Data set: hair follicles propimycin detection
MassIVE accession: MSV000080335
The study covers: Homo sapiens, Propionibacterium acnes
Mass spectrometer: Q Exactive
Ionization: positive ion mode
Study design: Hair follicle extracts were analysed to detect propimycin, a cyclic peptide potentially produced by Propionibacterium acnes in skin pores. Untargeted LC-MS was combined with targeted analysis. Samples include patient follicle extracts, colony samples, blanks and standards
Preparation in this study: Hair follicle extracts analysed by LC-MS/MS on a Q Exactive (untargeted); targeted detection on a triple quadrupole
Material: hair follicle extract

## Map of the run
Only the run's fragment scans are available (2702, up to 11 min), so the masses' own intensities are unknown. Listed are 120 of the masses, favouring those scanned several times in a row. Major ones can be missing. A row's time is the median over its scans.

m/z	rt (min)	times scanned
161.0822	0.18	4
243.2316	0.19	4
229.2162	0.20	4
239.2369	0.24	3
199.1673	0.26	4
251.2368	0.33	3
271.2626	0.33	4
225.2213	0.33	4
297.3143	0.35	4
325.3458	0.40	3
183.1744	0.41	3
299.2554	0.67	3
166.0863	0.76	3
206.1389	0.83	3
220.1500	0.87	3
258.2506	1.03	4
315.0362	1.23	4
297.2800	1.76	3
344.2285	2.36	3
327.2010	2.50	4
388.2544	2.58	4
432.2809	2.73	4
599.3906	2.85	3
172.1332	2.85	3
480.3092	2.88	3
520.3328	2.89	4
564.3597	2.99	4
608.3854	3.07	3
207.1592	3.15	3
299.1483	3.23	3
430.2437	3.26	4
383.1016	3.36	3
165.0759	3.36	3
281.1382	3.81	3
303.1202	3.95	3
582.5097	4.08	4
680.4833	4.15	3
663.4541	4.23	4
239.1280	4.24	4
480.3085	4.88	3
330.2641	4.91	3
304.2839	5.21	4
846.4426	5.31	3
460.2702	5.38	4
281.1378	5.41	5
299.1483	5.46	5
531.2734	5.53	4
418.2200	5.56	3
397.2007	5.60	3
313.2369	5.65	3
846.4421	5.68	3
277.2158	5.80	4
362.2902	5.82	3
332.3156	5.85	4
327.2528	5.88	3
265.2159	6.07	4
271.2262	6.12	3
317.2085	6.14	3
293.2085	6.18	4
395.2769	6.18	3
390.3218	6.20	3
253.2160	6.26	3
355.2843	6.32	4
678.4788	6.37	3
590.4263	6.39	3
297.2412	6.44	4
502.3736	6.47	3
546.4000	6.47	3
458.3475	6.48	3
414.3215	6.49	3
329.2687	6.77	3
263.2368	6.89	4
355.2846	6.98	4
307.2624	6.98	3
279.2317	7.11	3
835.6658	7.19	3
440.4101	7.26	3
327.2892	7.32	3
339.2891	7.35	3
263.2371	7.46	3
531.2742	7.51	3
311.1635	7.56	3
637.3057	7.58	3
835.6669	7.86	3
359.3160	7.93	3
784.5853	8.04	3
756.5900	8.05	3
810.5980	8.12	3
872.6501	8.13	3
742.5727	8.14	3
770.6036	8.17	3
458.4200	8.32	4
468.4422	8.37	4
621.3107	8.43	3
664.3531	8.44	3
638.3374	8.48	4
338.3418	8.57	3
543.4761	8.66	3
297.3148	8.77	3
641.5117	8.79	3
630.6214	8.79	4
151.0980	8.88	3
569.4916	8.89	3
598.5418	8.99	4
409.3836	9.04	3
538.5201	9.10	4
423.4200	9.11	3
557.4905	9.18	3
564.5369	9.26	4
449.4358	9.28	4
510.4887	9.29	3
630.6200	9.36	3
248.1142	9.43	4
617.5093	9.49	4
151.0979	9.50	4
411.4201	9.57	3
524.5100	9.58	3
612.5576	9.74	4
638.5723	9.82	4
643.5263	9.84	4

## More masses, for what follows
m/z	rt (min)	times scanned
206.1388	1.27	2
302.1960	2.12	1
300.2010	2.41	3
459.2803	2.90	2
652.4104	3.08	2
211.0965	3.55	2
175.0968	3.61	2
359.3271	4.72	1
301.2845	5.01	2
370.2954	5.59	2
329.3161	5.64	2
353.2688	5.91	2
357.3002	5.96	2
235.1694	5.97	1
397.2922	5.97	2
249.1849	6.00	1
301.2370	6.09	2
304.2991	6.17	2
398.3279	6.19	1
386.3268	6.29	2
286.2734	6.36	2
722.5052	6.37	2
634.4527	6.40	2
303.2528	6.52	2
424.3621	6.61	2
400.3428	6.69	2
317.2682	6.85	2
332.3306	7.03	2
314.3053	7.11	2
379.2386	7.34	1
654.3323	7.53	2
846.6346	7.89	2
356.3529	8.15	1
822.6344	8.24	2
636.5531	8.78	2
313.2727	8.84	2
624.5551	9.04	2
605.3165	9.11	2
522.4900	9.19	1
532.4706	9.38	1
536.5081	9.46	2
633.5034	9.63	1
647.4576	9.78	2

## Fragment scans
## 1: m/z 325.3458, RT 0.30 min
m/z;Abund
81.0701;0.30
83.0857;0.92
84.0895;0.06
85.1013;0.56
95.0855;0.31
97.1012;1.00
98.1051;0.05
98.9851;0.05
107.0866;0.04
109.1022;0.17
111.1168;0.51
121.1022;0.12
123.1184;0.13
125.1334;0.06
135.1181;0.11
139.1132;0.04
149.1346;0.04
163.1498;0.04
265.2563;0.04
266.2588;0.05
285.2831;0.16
A weak lead: FOH 22:1, C22H44O, [M+H]+.
Peak formulas, by exact mass:
- 81.0701: C6H9+
- 83.0857: C6H11+
- 85.1013: C6H13+
- 95.0855: C7H11+
- 97.1012: C7H13+
- 111.1168: C8H15+
- 125.1334: C9H17+

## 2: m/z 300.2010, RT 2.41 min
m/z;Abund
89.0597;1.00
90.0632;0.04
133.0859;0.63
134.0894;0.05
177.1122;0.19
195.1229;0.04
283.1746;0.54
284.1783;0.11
[M+NH4]+ of C12H26O7: Hexaethylene glycol, OCCOCCOCCOCCOCCOCCO. Likely class: Organooxygen compounds.
Ranked candidates for C12H26O7 [M+NH4]+:
- Hexaethylene glycol, OCCOCCOCCOCCOCCOCCO: 0.93
- something else: 0.07
Peak formulas, by exact mass:
- 89.0597: C4H9O2+ (piece *CCOCCO)
- 133.0859: C6H13O3+ (piece *CCOCCOCCO)
- 195.1229: C8H19O5+ (piece *OCCOCCOCCOCCO)
- 283.1746: C12H27O7+

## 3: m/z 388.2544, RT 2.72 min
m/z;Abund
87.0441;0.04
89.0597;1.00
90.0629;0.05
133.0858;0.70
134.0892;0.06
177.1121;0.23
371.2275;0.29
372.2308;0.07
[M+NH4]+ of C16H34O9: Octaethylene glycol, OCCOCCOCCOCCOCCOCCOCCOCCO. Likely class: Organooxygen compounds.
Ranked candidates for C16H34O9 [M+NH4]+:
- Octaethylene glycol, OCCOCCOCCOCCOCCOCCOCCOCCO: 0.90
- something else: 0.10
Peak formulas, by exact mass:
- 87.0441: C4H7O2+
- 89.0597: C4H9O2+ (piece *CCOCCO)
- 133.0858: C6H13O3+ (piece *CCOCCOCCO)
- 177.1121: C8H17O4+ (piece *CCOCCOCCOCCO)
- 371.2275: C16H35O9+

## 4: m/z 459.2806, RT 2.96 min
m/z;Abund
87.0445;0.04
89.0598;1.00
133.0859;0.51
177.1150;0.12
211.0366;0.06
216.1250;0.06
[M+H]+ of C20H42O11: decaethylene glycol, OCCOCCOCCOCCOCCOCCOCCOCCOCCOCCO. Likely class: Organooxygen compounds.
Ranked candidates for C20H42O11 [M+H]+:
- decaethylene glycol, OCCOCCOCCOCCOCCOCCOCCOCCOCCOCCO: 0.91
- something else: 0.09
Peak formulas, by exact mass:
- 87.0445: C4H7O2+
- 89.0598: C4H9O2+ (piece *CCOCCO)
- 133.0859: C6H13O3+ (piece *CCOCCOCCO)

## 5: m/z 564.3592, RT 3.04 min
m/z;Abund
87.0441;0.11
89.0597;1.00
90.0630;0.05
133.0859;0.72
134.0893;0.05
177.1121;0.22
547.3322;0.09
Neutral formula C24H50O13 ([M+NH4]+); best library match dodecaethylene glycol, SMILES C(COCCOCCOCCOCCOCCOCCOCCOCCO)OCCOCCOCCO. Class: Organic oxygen compounds > Organooxygen compounds.
Peak formulas, by exact mass:
- 87.0441: C4H7O2+
- 89.0597: C4H9O2+ (piece *CCOCCO)
- 133.0859: C6H13O3+ (piece *CCOCCOCCO)
- 177.1121: C8H17O4+ (piece *CCOCCOCCOCCO)
- 547.3322: C24H51O13+

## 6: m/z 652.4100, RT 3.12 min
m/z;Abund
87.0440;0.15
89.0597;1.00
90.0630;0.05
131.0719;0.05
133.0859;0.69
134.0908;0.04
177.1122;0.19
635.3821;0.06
[M+NH4]+ of C28H58O15. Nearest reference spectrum HO-PEG14-OH, C(O)COCCOCCOCCOCCOCCOCCOCCOCCOCCOCCOCCOCCOCCO; the fit is partial, so an isomer is as likely.
Peak formulas, by exact mass:
- 87.0440: C4H7O2+
- 89.0597: C4H9O2+
- 133.0859: C6H13O3+
- 177.1122: C8H17O4+

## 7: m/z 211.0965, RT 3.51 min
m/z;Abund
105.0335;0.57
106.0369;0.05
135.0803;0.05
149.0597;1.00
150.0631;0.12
[M+H]+ of C11H14O4, probably 2-(2-Hydroxyethoxy)ethyl benzoate, O=C(OCCOCCO)c1ccccc1. Likely class: Benzene and substituted derivatives.
Ranked candidates for C11H14O4 [M+H]+:
- 2-(2-Hydroxyethoxy)ethyl benzoate, O=C(OCCOCCO)c1ccccc1: 0.75
- something else: 0.25
Peak formulas, by exact mass:
- 105.0335: C7H5O+ benzoyl
- 135.0803: C9H11O+
- 149.0597: C9H9O2+ (piece *CCOC(=O)c1ccccc1)

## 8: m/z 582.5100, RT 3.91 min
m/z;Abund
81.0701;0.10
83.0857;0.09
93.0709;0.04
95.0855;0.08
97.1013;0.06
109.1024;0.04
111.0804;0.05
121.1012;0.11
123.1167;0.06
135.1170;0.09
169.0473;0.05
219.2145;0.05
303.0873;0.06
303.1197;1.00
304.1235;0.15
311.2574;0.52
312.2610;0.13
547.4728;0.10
diacylglycerol; DG 16:1_16:1; C35H64O5; [M+NH4]+. Chain lengths come from the fragments; sn-positions and double-bond positions are open.
Peak formulas, by exact mass:
- 81.0701: C6H9+
- 83.0857: C6H11+
- 95.0855: C7H11+
- 97.1013: C7H13+
- 111.0804: C7H11O+
- 311.2574: C19H35O3+
- 547.4728: C35H63O4+

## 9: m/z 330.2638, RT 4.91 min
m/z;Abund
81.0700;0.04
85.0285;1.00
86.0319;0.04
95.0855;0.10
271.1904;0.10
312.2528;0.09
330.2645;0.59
acylcarnitine; CAR 11:0; C18H35NO4; [M+H]+.
Peak formulas, by exact mass:
- 81.0700: C6H9+
- 85.0285: C4H5O2+
- 95.0855: C7H11+
- 271.1904: C15H27O4+
- 312.2528: C18H34NO3+
- 330.2645: precursor

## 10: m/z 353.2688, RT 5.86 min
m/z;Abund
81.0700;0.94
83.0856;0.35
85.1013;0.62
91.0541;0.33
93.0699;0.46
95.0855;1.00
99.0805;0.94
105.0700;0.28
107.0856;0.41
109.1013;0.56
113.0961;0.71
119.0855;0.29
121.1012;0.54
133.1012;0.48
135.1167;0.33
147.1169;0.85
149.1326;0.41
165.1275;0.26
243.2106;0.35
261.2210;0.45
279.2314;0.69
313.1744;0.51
Level 3: C21H36O4 | [M+H]+ | MG 18:3 or isomer. Class: monoacylglycerol.
Peak formulas, by exact mass:
- 81.0700: C6H9+
- 83.0856: C6H11+
- 91.0541: C7H7+
- 93.0699: C7H9+
- 95.0855: C7H11+
- 99.0805: C6H11O+
- 105.0700: C8H9+
- 107.0856: C8H11+
- 109.1013: C8H13+
- 119.0855: C9H11+
- 133.1012: C10H13+
- 147.1169: C11H15+
- 243.2106: C18H27+
- 261.2210: C18H29O+

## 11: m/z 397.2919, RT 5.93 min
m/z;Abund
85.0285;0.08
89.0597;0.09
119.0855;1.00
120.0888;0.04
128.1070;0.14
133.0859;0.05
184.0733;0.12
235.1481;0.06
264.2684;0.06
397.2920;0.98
Likely the lipid MG 18:0;O (C21H42O5, [M+Na]+). This ion alone may not settle the call.
Peak formulas, by exact mass:
- 85.0285: C4H5O2+
- 119.0855: C9H11+
- 397.2920: precursor

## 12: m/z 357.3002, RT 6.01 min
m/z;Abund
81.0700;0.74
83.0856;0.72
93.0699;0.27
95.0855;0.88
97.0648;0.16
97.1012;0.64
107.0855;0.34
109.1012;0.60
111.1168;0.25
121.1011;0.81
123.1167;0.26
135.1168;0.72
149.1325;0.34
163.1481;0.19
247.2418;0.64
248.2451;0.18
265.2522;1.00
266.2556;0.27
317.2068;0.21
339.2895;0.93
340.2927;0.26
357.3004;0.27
MG 18:1, C21H40O4, [M+H]+ (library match). Compound class: monoacylglycerol.
Peak formulas, by exact mass:
- 81.0700: C6H9+
- 83.0856: C6H11+
- 93.0699: C7H9+
- 95.0855: C7H11+
- 97.0648: C6H9O+
- 97.1012: C7H13+
- 107.0855: C8H11+
- 109.1012: C8H13+
- 111.1168: C8H15+
- 163.1481: C12H19+
- 247.2418: C18H31+
- 265.2522: C18H33O+
- 339.2895: C21H39O3+
- 357.3004: precursor

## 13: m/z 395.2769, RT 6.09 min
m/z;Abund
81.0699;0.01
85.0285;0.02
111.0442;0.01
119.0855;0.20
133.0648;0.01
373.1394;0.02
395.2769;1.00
A weak lead: MG 18:1;O, C21H40O5, [M+Na]+. This ion alone may not settle the call.
Peak formulas, by exact mass:
- 81.0699: C6H9+
- 85.0285: C4H5O2+
- 111.0442: C6H7O2+
- 119.0855: C9H11+
- 133.0648: C9H9O+
- 395.2769: precursor

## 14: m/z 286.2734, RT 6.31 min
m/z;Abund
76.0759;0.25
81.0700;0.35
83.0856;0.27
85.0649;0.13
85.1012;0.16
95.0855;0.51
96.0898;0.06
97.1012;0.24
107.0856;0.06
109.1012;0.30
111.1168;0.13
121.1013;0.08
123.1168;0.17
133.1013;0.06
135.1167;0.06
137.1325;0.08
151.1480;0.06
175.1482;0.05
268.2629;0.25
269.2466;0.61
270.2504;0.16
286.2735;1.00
[M+H]+ of C17H35NO2; probably Pentadecanoyl Ethanolamide, CCCCCCCCCCCCCCC(=O)NCCO or a near isomer.
Ranked candidates for C17H35NO2 [M+H]+:
- Pentadecanoyl Ethanolamide, CCCCCCCCCCCCCCC(=O)NCCO: 0.10
- something else: 0.90
Peak formulas, by exact mass:
- 76.0759: C3H10NO+
- 81.0700: C6H9+
- 83.0856: C6H11+
- 85.0649: C5H9O+
- 85.1012: C6H13+
- 95.0855: C7H11+
- 97.1012: C7H13+
- 107.0856: C8H11+
- 109.1012: C8H13+
- 111.1168: C8H15+
- 133.1013: C10H13+
- 137.1325: C10H17+
- 151.1480: C11H19+
- 268.2629: C17H34NO+
- 269.2466: C17H33O2+
- 286.2735: precursor

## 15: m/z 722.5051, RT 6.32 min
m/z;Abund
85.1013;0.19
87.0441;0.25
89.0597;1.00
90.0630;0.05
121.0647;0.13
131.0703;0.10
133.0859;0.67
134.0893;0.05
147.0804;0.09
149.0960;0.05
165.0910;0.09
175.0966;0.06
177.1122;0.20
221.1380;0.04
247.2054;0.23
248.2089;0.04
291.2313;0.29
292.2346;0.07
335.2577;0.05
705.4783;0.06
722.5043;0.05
[M+NH4]+ of C37H68O12; a weak lead is CCCCCCCCCc1ccc(OCCOCCOCCOCCOCCOCCOCCOCCOCCOCCOCCO)cc1 or something close to it. Likely class: Phenol ethers.
Ranked candidates for C37H68O12 [M+NH4]+:
- CCCCCCCCCc1ccc(OCCOCCOCCOCCOCCOCCOCCOCCOCCOCCOCCO)cc1: 0.34
- CCCCCCC(C)(C)c1ccc(OCCOCCOCCOCCOCCOCCOCCOCCOCCOCCOCCO)cc1: 0.09
- CCC(C)CCC(CC)c1ccc(OCCOCCOCCOCCOCCOCCOCCOCCOCCOCCOCCO)cc1: 0.04
- something else: 0.53
Peak formulas, by exact mass:
- 85.1013: C6H13+
- 87.0441: C4H7O2+
- 89.0597: C4H9O2+
- 121.0647: C8H9O+
- 131.0703: C6H11O3+
- 133.0859: C6H13O3+
- 147.0804: C10H11O+
- 149.0960: C10H13O+
- 165.0910: C10H13O2+
- 175.0966: C8H15O4+
- 177.1122: C8H17O4+
- 221.1380: C10H21O5+
- 247.2054: C17H27O+
- 291.2313: C19H31O2+
- 335.2577: C21H35O3+
- 705.4783: C37H69O12+
- 722.5043: precursor

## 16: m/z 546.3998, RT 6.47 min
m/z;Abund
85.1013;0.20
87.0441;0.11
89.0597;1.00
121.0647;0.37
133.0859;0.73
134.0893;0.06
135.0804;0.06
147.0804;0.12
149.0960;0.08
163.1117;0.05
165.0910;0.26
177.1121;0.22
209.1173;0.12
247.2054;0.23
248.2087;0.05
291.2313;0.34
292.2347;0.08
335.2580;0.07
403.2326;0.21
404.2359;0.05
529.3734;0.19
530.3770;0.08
[M+NH4]+ of C29H52O8; a weak lead is CCCCCCCCCc1ccc(OCCOCCOCCOCCOCCOCCOCCO)cc1 or something close to it. Likely class: Benzene and substituted derivatives.
Ranked candidates for C29H52O8 [M+NH4]+:
- CCCCCCCCCc1ccc(OCCOCCOCCOCCOCCOCCOCCO)cc1: 0.22
- CCCCCCC(C)(C)c1ccc(OCCOCCOCCOCCOCCOCCOCCO)cc1: 0.18
- something else: 0.60
Peak formulas, by exact mass:
- 85.1013: C6H13+
- 87.0441: C4H7O2+
- 121.0647: C8H9O+
- 135.0804: C9H11O+
- 147.0804: C10H11O+
- 149.0960: C10H13O+
- 163.1117: C11H15O+
- 165.0910: C10H13O2+
- 209.1173: C12H17O3+
- 247.2054: C17H27O+
- 291.2313: C19H31O2+
- 403.2326: C20H35O8+
- 529.3734: C29H53O8+

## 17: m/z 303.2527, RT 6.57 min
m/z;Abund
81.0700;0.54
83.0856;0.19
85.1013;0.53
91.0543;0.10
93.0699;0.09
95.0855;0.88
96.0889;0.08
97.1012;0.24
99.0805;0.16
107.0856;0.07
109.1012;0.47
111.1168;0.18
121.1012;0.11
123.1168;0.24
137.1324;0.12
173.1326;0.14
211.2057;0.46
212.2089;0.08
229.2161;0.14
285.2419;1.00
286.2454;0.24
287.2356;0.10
Likely the lipid MG 14:0 (C17H34O4, [M+H]+).
Peak formulas, by exact mass:
- 81.0700: C6H9+
- 83.0856: C6H11+
- 85.1013: C6H13+
- 91.0543: C7H7+
- 93.0699: C7H9+
- 95.0855: C7H11+
- 97.1012: C7H13+
- 99.0805: C6H11O+
- 107.0856: C8H11+
- 109.1012: C8H13+
- 111.1168: C8H15+
- 137.1324: C10H17+
- 211.2057: C14H27O+
- 229.2161: C14H29O2+
- 285.2419: C17H33O3+

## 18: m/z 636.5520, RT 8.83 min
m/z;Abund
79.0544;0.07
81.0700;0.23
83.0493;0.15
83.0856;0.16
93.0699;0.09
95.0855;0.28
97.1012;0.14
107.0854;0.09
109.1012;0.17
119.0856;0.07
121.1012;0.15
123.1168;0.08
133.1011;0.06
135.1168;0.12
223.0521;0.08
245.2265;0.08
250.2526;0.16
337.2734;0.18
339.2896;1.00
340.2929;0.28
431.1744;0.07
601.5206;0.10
[M+NH4]+ of DG 18:1_18:2, C39H70O5 (rule-based lipid annotation).
Peak formulas, by exact mass:
- 79.0544: C6H7+
- 81.0700: C6H9+
- 83.0493: C5H7O+
- 83.0856: C6H11+
- 93.0699: C7H9+
- 95.0855: C7H11+
- 97.1012: C7H13+
- 107.0854: C8H11+
- 109.1012: C8H13+
- 119.0856: C9H11+
- 133.1011: C10H13+
- 245.2265: C18H29+
- 250.2526: C17H32N+
- 337.2734: C21H37O3+
- 339.2896: C21H39O3+
- 601.5206: C39H69O4+

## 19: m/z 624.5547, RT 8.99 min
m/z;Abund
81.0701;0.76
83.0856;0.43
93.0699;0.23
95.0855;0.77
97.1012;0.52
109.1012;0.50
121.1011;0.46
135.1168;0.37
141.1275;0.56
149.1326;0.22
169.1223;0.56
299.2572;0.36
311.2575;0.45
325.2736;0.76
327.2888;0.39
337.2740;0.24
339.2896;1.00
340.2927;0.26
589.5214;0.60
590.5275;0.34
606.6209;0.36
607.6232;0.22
DG 35:2, C38H70O5, [M+NH4]+; diacylglycerol by its class-specific fragments.
Peak formulas, by exact mass:
- 81.0701: C6H9+
- 83.0856: C6H11+
- 93.0699: C7H9+
- 95.0855: C7H11+
- 97.1012: C7H13+
- 109.1012: C8H13+
- 141.1275: C9H17O+
- 169.1223: C10H17O2+
- 299.2572: C18H35O3+
- 311.2575: C19H35O3+
- 325.2736: C20H37O3+
- 327.2888: C20H39O3+
- 337.2740: C21H37O3+
- 339.2896: C21H39O3+
- 589.5214: C38H69O4+
- 590.5275: C38H70O4+•

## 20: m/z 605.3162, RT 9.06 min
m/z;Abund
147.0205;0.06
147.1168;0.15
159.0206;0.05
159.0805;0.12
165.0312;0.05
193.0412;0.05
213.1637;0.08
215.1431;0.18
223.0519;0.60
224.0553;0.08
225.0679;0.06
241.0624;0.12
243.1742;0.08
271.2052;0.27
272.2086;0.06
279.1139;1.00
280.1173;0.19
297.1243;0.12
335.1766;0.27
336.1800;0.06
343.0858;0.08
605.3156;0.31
[M+H]+ of C33H50O6P2. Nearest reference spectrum Bis (2,4-di-tert-butylphenyl) pentaerythritol diphosphite, CC(C)(C)c1ccc(OP2OCC3(CO2)COP(Oc2ccc(C(C)(C)C)cc2C(C)(C)C)OC3)c(C(C)(C)C)c1; the fit is partial, so an isomer is as likely.
Peak formulas, by exact mass:
- 147.0205: C5H8O3P+
- 147.1168: C11H15+
- 159.0206: C6H8O3P+
- 159.0805: C11H11O+
- 213.1637: C16H21+
- 215.1431: C15H19O+
- 223.0519: C11H12O3P+
- 243.1742: C17H23O+
- 271.2052: C19H27O+
- 279.1139: C15H20O3P+
- 605.3156: precursor

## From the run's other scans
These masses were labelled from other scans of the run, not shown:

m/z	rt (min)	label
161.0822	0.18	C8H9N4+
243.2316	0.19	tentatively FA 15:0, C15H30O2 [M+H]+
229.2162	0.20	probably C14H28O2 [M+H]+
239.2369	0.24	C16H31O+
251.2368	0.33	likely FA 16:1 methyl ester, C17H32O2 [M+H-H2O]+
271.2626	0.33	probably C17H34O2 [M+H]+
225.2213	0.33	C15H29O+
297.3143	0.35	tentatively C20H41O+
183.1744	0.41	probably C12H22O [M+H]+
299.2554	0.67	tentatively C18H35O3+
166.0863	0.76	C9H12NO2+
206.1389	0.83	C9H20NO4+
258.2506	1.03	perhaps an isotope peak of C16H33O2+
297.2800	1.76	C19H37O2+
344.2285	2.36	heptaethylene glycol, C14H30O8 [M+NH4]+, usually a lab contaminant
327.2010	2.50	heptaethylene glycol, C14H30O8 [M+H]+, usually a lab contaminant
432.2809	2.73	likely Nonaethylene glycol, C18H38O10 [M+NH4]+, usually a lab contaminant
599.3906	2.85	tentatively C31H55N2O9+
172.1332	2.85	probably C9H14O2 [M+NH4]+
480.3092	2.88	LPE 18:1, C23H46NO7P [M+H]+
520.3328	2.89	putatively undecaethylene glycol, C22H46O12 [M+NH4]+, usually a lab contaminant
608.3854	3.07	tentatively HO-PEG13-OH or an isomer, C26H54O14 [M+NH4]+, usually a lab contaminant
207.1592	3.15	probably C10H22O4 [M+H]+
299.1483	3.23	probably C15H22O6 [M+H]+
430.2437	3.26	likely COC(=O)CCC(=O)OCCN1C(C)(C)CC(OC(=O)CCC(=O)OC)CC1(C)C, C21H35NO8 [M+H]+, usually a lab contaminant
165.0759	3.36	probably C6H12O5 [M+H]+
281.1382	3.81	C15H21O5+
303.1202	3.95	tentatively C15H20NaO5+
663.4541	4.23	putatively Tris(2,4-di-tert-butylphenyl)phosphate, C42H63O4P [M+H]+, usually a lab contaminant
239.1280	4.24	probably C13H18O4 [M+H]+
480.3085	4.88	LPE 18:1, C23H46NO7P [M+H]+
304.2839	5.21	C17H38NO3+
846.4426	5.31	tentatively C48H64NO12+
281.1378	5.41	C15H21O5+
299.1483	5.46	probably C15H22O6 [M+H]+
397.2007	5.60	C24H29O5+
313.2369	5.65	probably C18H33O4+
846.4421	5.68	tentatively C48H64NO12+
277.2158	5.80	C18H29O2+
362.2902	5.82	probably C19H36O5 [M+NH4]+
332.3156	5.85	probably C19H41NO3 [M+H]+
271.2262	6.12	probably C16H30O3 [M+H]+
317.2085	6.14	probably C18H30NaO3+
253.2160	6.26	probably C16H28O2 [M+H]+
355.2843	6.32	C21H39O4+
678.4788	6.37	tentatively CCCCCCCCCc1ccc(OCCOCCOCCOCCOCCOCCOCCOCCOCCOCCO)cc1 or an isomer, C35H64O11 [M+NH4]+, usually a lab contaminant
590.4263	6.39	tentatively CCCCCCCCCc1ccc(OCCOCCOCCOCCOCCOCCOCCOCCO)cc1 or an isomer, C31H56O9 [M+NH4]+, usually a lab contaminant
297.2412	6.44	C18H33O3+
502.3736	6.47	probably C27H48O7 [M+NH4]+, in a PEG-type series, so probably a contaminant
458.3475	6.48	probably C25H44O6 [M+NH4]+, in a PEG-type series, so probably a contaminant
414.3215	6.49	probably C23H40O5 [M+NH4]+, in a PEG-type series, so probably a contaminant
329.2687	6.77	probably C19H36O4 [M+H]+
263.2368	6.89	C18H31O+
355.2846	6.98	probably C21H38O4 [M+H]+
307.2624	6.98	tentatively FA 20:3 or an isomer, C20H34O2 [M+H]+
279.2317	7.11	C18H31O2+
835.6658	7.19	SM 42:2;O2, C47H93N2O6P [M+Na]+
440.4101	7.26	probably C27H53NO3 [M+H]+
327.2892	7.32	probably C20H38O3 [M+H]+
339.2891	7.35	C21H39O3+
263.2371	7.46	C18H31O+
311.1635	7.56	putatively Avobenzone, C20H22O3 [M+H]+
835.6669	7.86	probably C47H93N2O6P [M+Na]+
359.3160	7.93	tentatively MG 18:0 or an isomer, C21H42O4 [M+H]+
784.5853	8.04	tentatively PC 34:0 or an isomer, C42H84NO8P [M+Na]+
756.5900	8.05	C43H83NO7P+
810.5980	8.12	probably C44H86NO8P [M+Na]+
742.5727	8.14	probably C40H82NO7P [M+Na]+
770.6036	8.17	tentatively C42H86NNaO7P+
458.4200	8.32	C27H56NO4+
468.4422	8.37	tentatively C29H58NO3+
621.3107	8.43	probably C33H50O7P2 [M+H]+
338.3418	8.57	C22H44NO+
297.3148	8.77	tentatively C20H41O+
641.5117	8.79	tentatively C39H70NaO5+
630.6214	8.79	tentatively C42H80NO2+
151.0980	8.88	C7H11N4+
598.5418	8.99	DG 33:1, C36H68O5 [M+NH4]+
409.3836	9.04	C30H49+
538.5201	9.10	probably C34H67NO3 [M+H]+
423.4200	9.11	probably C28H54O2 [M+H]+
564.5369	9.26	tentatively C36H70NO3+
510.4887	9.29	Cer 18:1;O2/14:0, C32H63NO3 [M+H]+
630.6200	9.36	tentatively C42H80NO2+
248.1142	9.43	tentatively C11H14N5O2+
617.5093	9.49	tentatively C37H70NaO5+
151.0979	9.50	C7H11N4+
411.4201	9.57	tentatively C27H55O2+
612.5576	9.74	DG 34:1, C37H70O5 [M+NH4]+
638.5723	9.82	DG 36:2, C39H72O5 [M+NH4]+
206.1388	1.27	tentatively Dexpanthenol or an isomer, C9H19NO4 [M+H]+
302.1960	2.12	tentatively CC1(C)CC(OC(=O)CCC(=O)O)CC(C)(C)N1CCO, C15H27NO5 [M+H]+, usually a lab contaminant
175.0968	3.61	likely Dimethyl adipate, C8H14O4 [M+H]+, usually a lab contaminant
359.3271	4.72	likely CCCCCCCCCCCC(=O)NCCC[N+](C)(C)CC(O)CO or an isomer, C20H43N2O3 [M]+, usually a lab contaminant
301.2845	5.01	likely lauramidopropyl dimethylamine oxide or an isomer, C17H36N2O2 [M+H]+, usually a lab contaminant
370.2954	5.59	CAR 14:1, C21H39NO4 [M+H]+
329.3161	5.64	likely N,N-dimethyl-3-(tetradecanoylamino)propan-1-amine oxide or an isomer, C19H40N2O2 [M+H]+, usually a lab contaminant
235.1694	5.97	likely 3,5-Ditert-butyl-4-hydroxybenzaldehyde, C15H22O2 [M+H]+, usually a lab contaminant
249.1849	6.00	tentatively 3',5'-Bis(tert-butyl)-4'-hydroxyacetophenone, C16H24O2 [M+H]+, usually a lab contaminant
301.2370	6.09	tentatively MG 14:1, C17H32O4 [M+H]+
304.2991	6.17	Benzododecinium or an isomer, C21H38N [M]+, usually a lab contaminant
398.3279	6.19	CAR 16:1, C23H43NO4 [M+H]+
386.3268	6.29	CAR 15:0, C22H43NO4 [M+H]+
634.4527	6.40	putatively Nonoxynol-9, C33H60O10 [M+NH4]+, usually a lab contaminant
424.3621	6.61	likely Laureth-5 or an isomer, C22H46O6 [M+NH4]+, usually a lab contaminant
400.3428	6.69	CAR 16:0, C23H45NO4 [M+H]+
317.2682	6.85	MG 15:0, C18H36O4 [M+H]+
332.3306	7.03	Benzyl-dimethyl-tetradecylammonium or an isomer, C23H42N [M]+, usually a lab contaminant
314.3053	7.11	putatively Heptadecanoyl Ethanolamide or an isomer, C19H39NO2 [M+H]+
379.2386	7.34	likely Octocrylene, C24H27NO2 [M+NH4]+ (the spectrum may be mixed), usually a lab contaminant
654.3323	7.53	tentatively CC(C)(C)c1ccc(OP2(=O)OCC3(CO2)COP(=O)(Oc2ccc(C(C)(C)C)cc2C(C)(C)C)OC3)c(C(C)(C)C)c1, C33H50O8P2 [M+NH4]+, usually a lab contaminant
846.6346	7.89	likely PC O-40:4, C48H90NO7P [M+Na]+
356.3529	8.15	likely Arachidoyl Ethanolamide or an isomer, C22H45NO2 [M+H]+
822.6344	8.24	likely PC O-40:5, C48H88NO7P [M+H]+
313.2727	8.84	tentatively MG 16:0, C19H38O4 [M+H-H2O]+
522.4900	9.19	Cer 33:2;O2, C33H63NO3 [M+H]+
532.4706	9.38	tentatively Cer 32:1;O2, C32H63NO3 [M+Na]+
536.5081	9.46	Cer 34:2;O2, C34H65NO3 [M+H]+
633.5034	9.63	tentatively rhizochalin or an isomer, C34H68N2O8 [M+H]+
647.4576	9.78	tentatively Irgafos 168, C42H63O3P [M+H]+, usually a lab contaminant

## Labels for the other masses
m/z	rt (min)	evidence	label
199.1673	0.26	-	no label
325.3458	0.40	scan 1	tentatively FOH 22:1, C22H44O [M+H]+
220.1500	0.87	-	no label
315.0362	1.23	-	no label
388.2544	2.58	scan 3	Octaethylene glycol, C16H34O9 [M+NH4]+, usually a lab contaminant
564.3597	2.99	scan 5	putatively dodecaethylene glycol, C24H50O13 [M+NH4]+, usually a lab contaminant
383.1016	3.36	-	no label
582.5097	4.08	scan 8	DG 16:1_16:1, C35H64O5 [M+NH4]+
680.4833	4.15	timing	probably [M+NH4]+ of the molecule that gives 663.4541 (putatively Tris(2,4-di-tert-butylphenyl)phosphate), usually a lab contaminant
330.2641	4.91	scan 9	CAR 11:0, C18H35NO4 [M+H]+
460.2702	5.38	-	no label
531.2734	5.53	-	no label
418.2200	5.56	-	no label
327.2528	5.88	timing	probably [M+H-H2O]+ of the molecule that gives 362.2902 (C19H36O5)
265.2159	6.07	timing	probably [M+H-2H2O]+ of the molecule that gives 301.2370 (tentatively MG 14:1)
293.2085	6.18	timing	probably [M+Na]+ of the molecule that gives 271.2262 (C16H30O3)
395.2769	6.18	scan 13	tentatively MG 18:1;O, C21H40O5 [M+Na]+
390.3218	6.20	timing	probably [M+NH4]+ of the molecule that gives 395.2769 (tentatively MG 18:1;O)
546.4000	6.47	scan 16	tentatively CCCCCCCCCc1ccc(OCCOCCOCCOCCOCCOCCOCCO)cc1 or an isomer, C29H52O8 [M+NH4]+, usually a lab contaminant
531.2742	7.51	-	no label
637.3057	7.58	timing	probably [M+H]+ of the molecule that gives 654.3323 (C33H50O8P2), usually a lab contaminant
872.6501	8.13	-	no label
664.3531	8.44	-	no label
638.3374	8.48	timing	probably [M+NH4]+ of the molecule that gives 621.3107 (C33H50O7P2)
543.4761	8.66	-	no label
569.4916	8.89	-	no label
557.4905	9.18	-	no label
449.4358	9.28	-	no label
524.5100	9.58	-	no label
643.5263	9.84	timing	probably [M+Na]+ of the molecule that gives 638.5723 (DG 36:2)
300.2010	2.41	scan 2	Hexaethylene glycol, C12H26O7 [M+NH4]+, usually a lab contaminant
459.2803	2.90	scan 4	decaethylene glycol, C20H42O11 [M+H]+, usually a lab contaminant
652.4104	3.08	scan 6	tentatively HO-PEG14-OH or an isomer, C28H58O15 [M+NH4]+, usually a lab contaminant
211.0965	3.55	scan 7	likely 2-(2-Hydroxyethoxy)ethyl benzoate, C11H14O4 [M+H]+, usually a lab contaminant
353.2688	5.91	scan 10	tentatively MG 18:3 or an isomer, C21H36O4 [M+H]+
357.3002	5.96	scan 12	putatively MG 18:1, C21H40O4 [M+H]+
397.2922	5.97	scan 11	likely MG 18:0;O, C21H42O5 [M+Na]+
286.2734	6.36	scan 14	likely Pentadecanoyl Ethanolamide or an isomer, C17H35NO2 [M+H]+
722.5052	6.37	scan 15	tentatively CCCCCCCCCc1ccc(OCCOCCOCCOCCOCCOCCOCCOCCOCCOCCOCCO)cc1 or an isomer, C37H68O12 [M+NH4]+, usually a lab contaminant
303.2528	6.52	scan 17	likely MG 14:0, C17H34O4 [M+H]+
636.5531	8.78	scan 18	DG 18:1_18:2, C39H70O5 [M+NH4]+
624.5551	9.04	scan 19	DG 35:2, C38H70O5 [M+NH4]+
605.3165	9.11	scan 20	tentatively Bis (2,4-di-tert-butylphenyl) pentaerythritol diphosphite or an isomer, C33H50O6P2 [M+H]+, usually a lab contaminant

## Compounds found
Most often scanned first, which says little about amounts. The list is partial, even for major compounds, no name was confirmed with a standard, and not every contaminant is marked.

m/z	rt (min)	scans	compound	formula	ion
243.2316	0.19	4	tentatively FA 15:0	C15H30O2	[M+H]+
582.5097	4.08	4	DG 16:1_16:1	C35H64O5	[M+NH4]+
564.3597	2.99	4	putatively dodecaethylene glycol, usually a lab contaminant	C24H50O13	[M+NH4]+
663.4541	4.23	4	putatively Tris(2,4-di-tert-butylphenyl)phosphate, usually a lab contaminant	C42H63O4P	[M+H]+
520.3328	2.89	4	putatively undecaethylene glycol, usually a lab contaminant	C22H46O12	[M+NH4]+
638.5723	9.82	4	DG 36:2	C39H72O5	[M+NH4]+
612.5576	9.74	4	DG 34:1	C37H70O5	[M+NH4]+
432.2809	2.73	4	likely Nonaethylene glycol, usually a lab contaminant	C18H38O10	[M+NH4]+
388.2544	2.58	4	Octaethylene glycol, usually a lab contaminant	C16H34O9	[M+NH4]+
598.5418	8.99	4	DG 33:1	C36H68O5	[M+NH4]+
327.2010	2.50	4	heptaethylene glycol, usually a lab contaminant	C14H30O8	[M+H]+
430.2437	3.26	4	likely COC(=O)CCC(=O)OCCN1C(C)(C)CC(OC(=O)CCC(=O)OC)CC1(C)C, usually a lab contaminant	C21H35NO8	[M+H]+
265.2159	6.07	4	tentatively MG 14:1	C17H32O4	probably [M+H-2H2O]+
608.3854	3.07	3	tentatively HO-PEG13-OH or an isomer, usually a lab contaminant	C26H54O14	[M+NH4]+
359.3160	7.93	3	tentatively MG 18:0 or an isomer	C21H42O4	[M+H]+
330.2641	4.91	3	CAR 11:0	C18H35NO4	[M+H]+
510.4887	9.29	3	Cer 18:1;O2/14:0	C32H63NO3	[M+H]+
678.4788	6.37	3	tentatively CCCCCCCCCc1ccc(OCCOCCOCCOCCOCCOCCOCCOCCOCCOCCO)cc1 or an isomer, usually a lab contaminant	C35H64O11	[M+NH4]+
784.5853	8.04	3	tentatively PC 34:0 or an isomer	C42H84NO8P	[M+Na]+
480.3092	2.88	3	LPE 18:1	C23H46NO7P	[M+H]+
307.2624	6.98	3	tentatively FA 20:3 or an isomer	C20H34O2	[M+H]+
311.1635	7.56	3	putatively Avobenzone	C20H22O3	[M+H]+
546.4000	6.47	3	tentatively CCCCCCCCCc1ccc(OCCOCCOCCOCCOCCOCCOCCO)cc1 or an isomer, usually a lab contaminant	C29H52O8	[M+NH4]+
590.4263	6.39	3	tentatively CCCCCCCCCc1ccc(OCCOCCOCCOCCOCCOCCOCCOCCO)cc1 or an isomer, usually a lab contaminant	C31H56O9	[M+NH4]+
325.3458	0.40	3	tentatively FOH 22:1	C22H44O	[M+H]+
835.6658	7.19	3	SM 42:2;O2	C47H93N2O6P	[M+Na]+
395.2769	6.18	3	tentatively MG 18:1;O	C21H40O5	[M+Na]+
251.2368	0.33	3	likely FA 16:1 methyl ester	C17H32O2	[M+H-H2O]+
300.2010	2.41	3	Hexaethylene glycol, usually a lab contaminant	C12H26O7	[M+NH4]+
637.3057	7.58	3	tentatively CC(C)(C)c1ccc(OP2(=O)OCC3(CO2)COP(=O)(Oc2ccc(C(C)(C)C)cc2C(C)(C)C)OC3)c(C(C)(C)C)c1, usually a lab contaminant	C33H50O8P2	probably [M+H]+
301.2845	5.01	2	likely lauramidopropyl dimethylamine oxide or an isomer, usually a lab contaminant	C17H36N2O2	[M+H]+
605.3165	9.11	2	tentatively Bis (2,4-di-tert-butylphenyl) pentaerythritol diphosphite or an isomer, usually a lab contaminant	C33H50O6P2	[M+H]+
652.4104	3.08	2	tentatively HO-PEG14-OH or an isomer, usually a lab contaminant	C28H58O15	[M+NH4]+
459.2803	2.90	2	decaethylene glycol, usually a lab contaminant	C20H42O11	[M+H]+
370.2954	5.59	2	CAR 14:1	C21H39NO4	[M+H]+
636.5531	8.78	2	DG 18:1_18:2	C39H70O5	[M+NH4]+
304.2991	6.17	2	Benzododecinium or an isomer, usually a lab contaminant	C21H38N	[M]+
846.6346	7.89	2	likely PC O-40:4	C48H90NO7P	[M+Na]+
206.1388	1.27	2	tentatively Dexpanthenol or an isomer	C9H19NO4	[M+H]+
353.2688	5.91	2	tentatively MG 18:3 or an isomer	C21H36O4	[M+H]+
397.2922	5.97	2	likely MG 18:0;O	C21H42O5	[M+Na]+
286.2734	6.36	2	likely Pentadecanoyl Ethanolamide or an isomer	C17H35NO2	[M+H]+
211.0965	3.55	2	likely 2-(2-Hydroxyethoxy)ethyl benzoate, usually a lab contaminant	C11H14O4	[M+H]+
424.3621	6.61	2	likely Laureth-5 or an isomer, usually a lab contaminant	C22H46O6	[M+NH4]+
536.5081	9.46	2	Cer 34:2;O2	C34H65NO3	[M+H]+
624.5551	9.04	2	DG 35:2	C38H70O5	[M+NH4]+
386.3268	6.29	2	CAR 15:0	C22H43NO4	[M+H]+
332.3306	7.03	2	Benzyl-dimethyl-tetradecylammonium or an isomer, usually a lab contaminant	C23H42N	[M]+
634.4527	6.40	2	putatively Nonoxynol-9, usually a lab contaminant	C33H60O10	[M+NH4]+
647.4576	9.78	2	tentatively Irgafos 168, usually a lab contaminant	C42H63O3P	[M+H]+
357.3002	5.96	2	putatively MG 18:1	C21H40O4	[M+H]+
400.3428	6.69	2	CAR 16:0	C23H45NO4	[M+H]+
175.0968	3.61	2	likely Dimethyl adipate, usually a lab contaminant	C8H14O4	[M+H]+
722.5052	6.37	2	tentatively CCCCCCCCCc1ccc(OCCOCCOCCOCCOCCOCCOCCOCCOCCOCCOCCO)cc1 or an isomer, usually a lab contaminant	C37H68O12	[M+NH4]+
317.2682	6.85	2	MG 15:0	C18H36O4	[M+H]+
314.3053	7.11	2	putatively Heptadecanoyl Ethanolamide or an isomer	C19H39NO2	[M+H]+
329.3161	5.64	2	likely N,N-dimethyl-3-(tetradecanoylamino)propan-1-amine oxide or an isomer, usually a lab contaminant	C19H40N2O2	[M+H]+
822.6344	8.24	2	likely PC O-40:5	C48H88NO7P	[M+H]+
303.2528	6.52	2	likely MG 14:0	C17H34O4	[M+H]+
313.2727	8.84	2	tentatively MG 16:0	C19H38O4	[M+H-H2O]+
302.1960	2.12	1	tentatively CC1(C)CC(OC(=O)CCC(=O)O)CC(C)(C)N1CCO, usually a lab contaminant	C15H27NO5	[M+H]+
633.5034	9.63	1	tentatively rhizochalin or an isomer	C34H68N2O8	[M+H]+
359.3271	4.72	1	likely CCCCCCCCCCCC(=O)NCCC[N+](C)(C)CC(O)CO or an isomer, usually a lab contaminant	C20H43N2O3	[M]+
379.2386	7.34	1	likely Octocrylene (the spectrum may be mixed), usually a lab contaminant	C24H27NO2	[M+NH4]+
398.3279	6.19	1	CAR 16:1	C23H43NO4	[M+H]+
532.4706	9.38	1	tentatively Cer 32:1;O2	C32H63NO3	[M+Na]+
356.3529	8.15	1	likely Arachidoyl Ethanolamide or an isomer	C22H45NO2	[M+H]+
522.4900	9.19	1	Cer 33:2;O2	C33H63NO3	[M+H]+
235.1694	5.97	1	likely 3,5-Ditert-butyl-4-hydroxybenzaldehyde, usually a lab contaminant	C15H22O2	[M+H]+
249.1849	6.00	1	tentatively 3',5'-Bis(tert-butyl)-4'-hydroxyacetophenone, usually a lab contaminant	C16H24O2	[M+H]+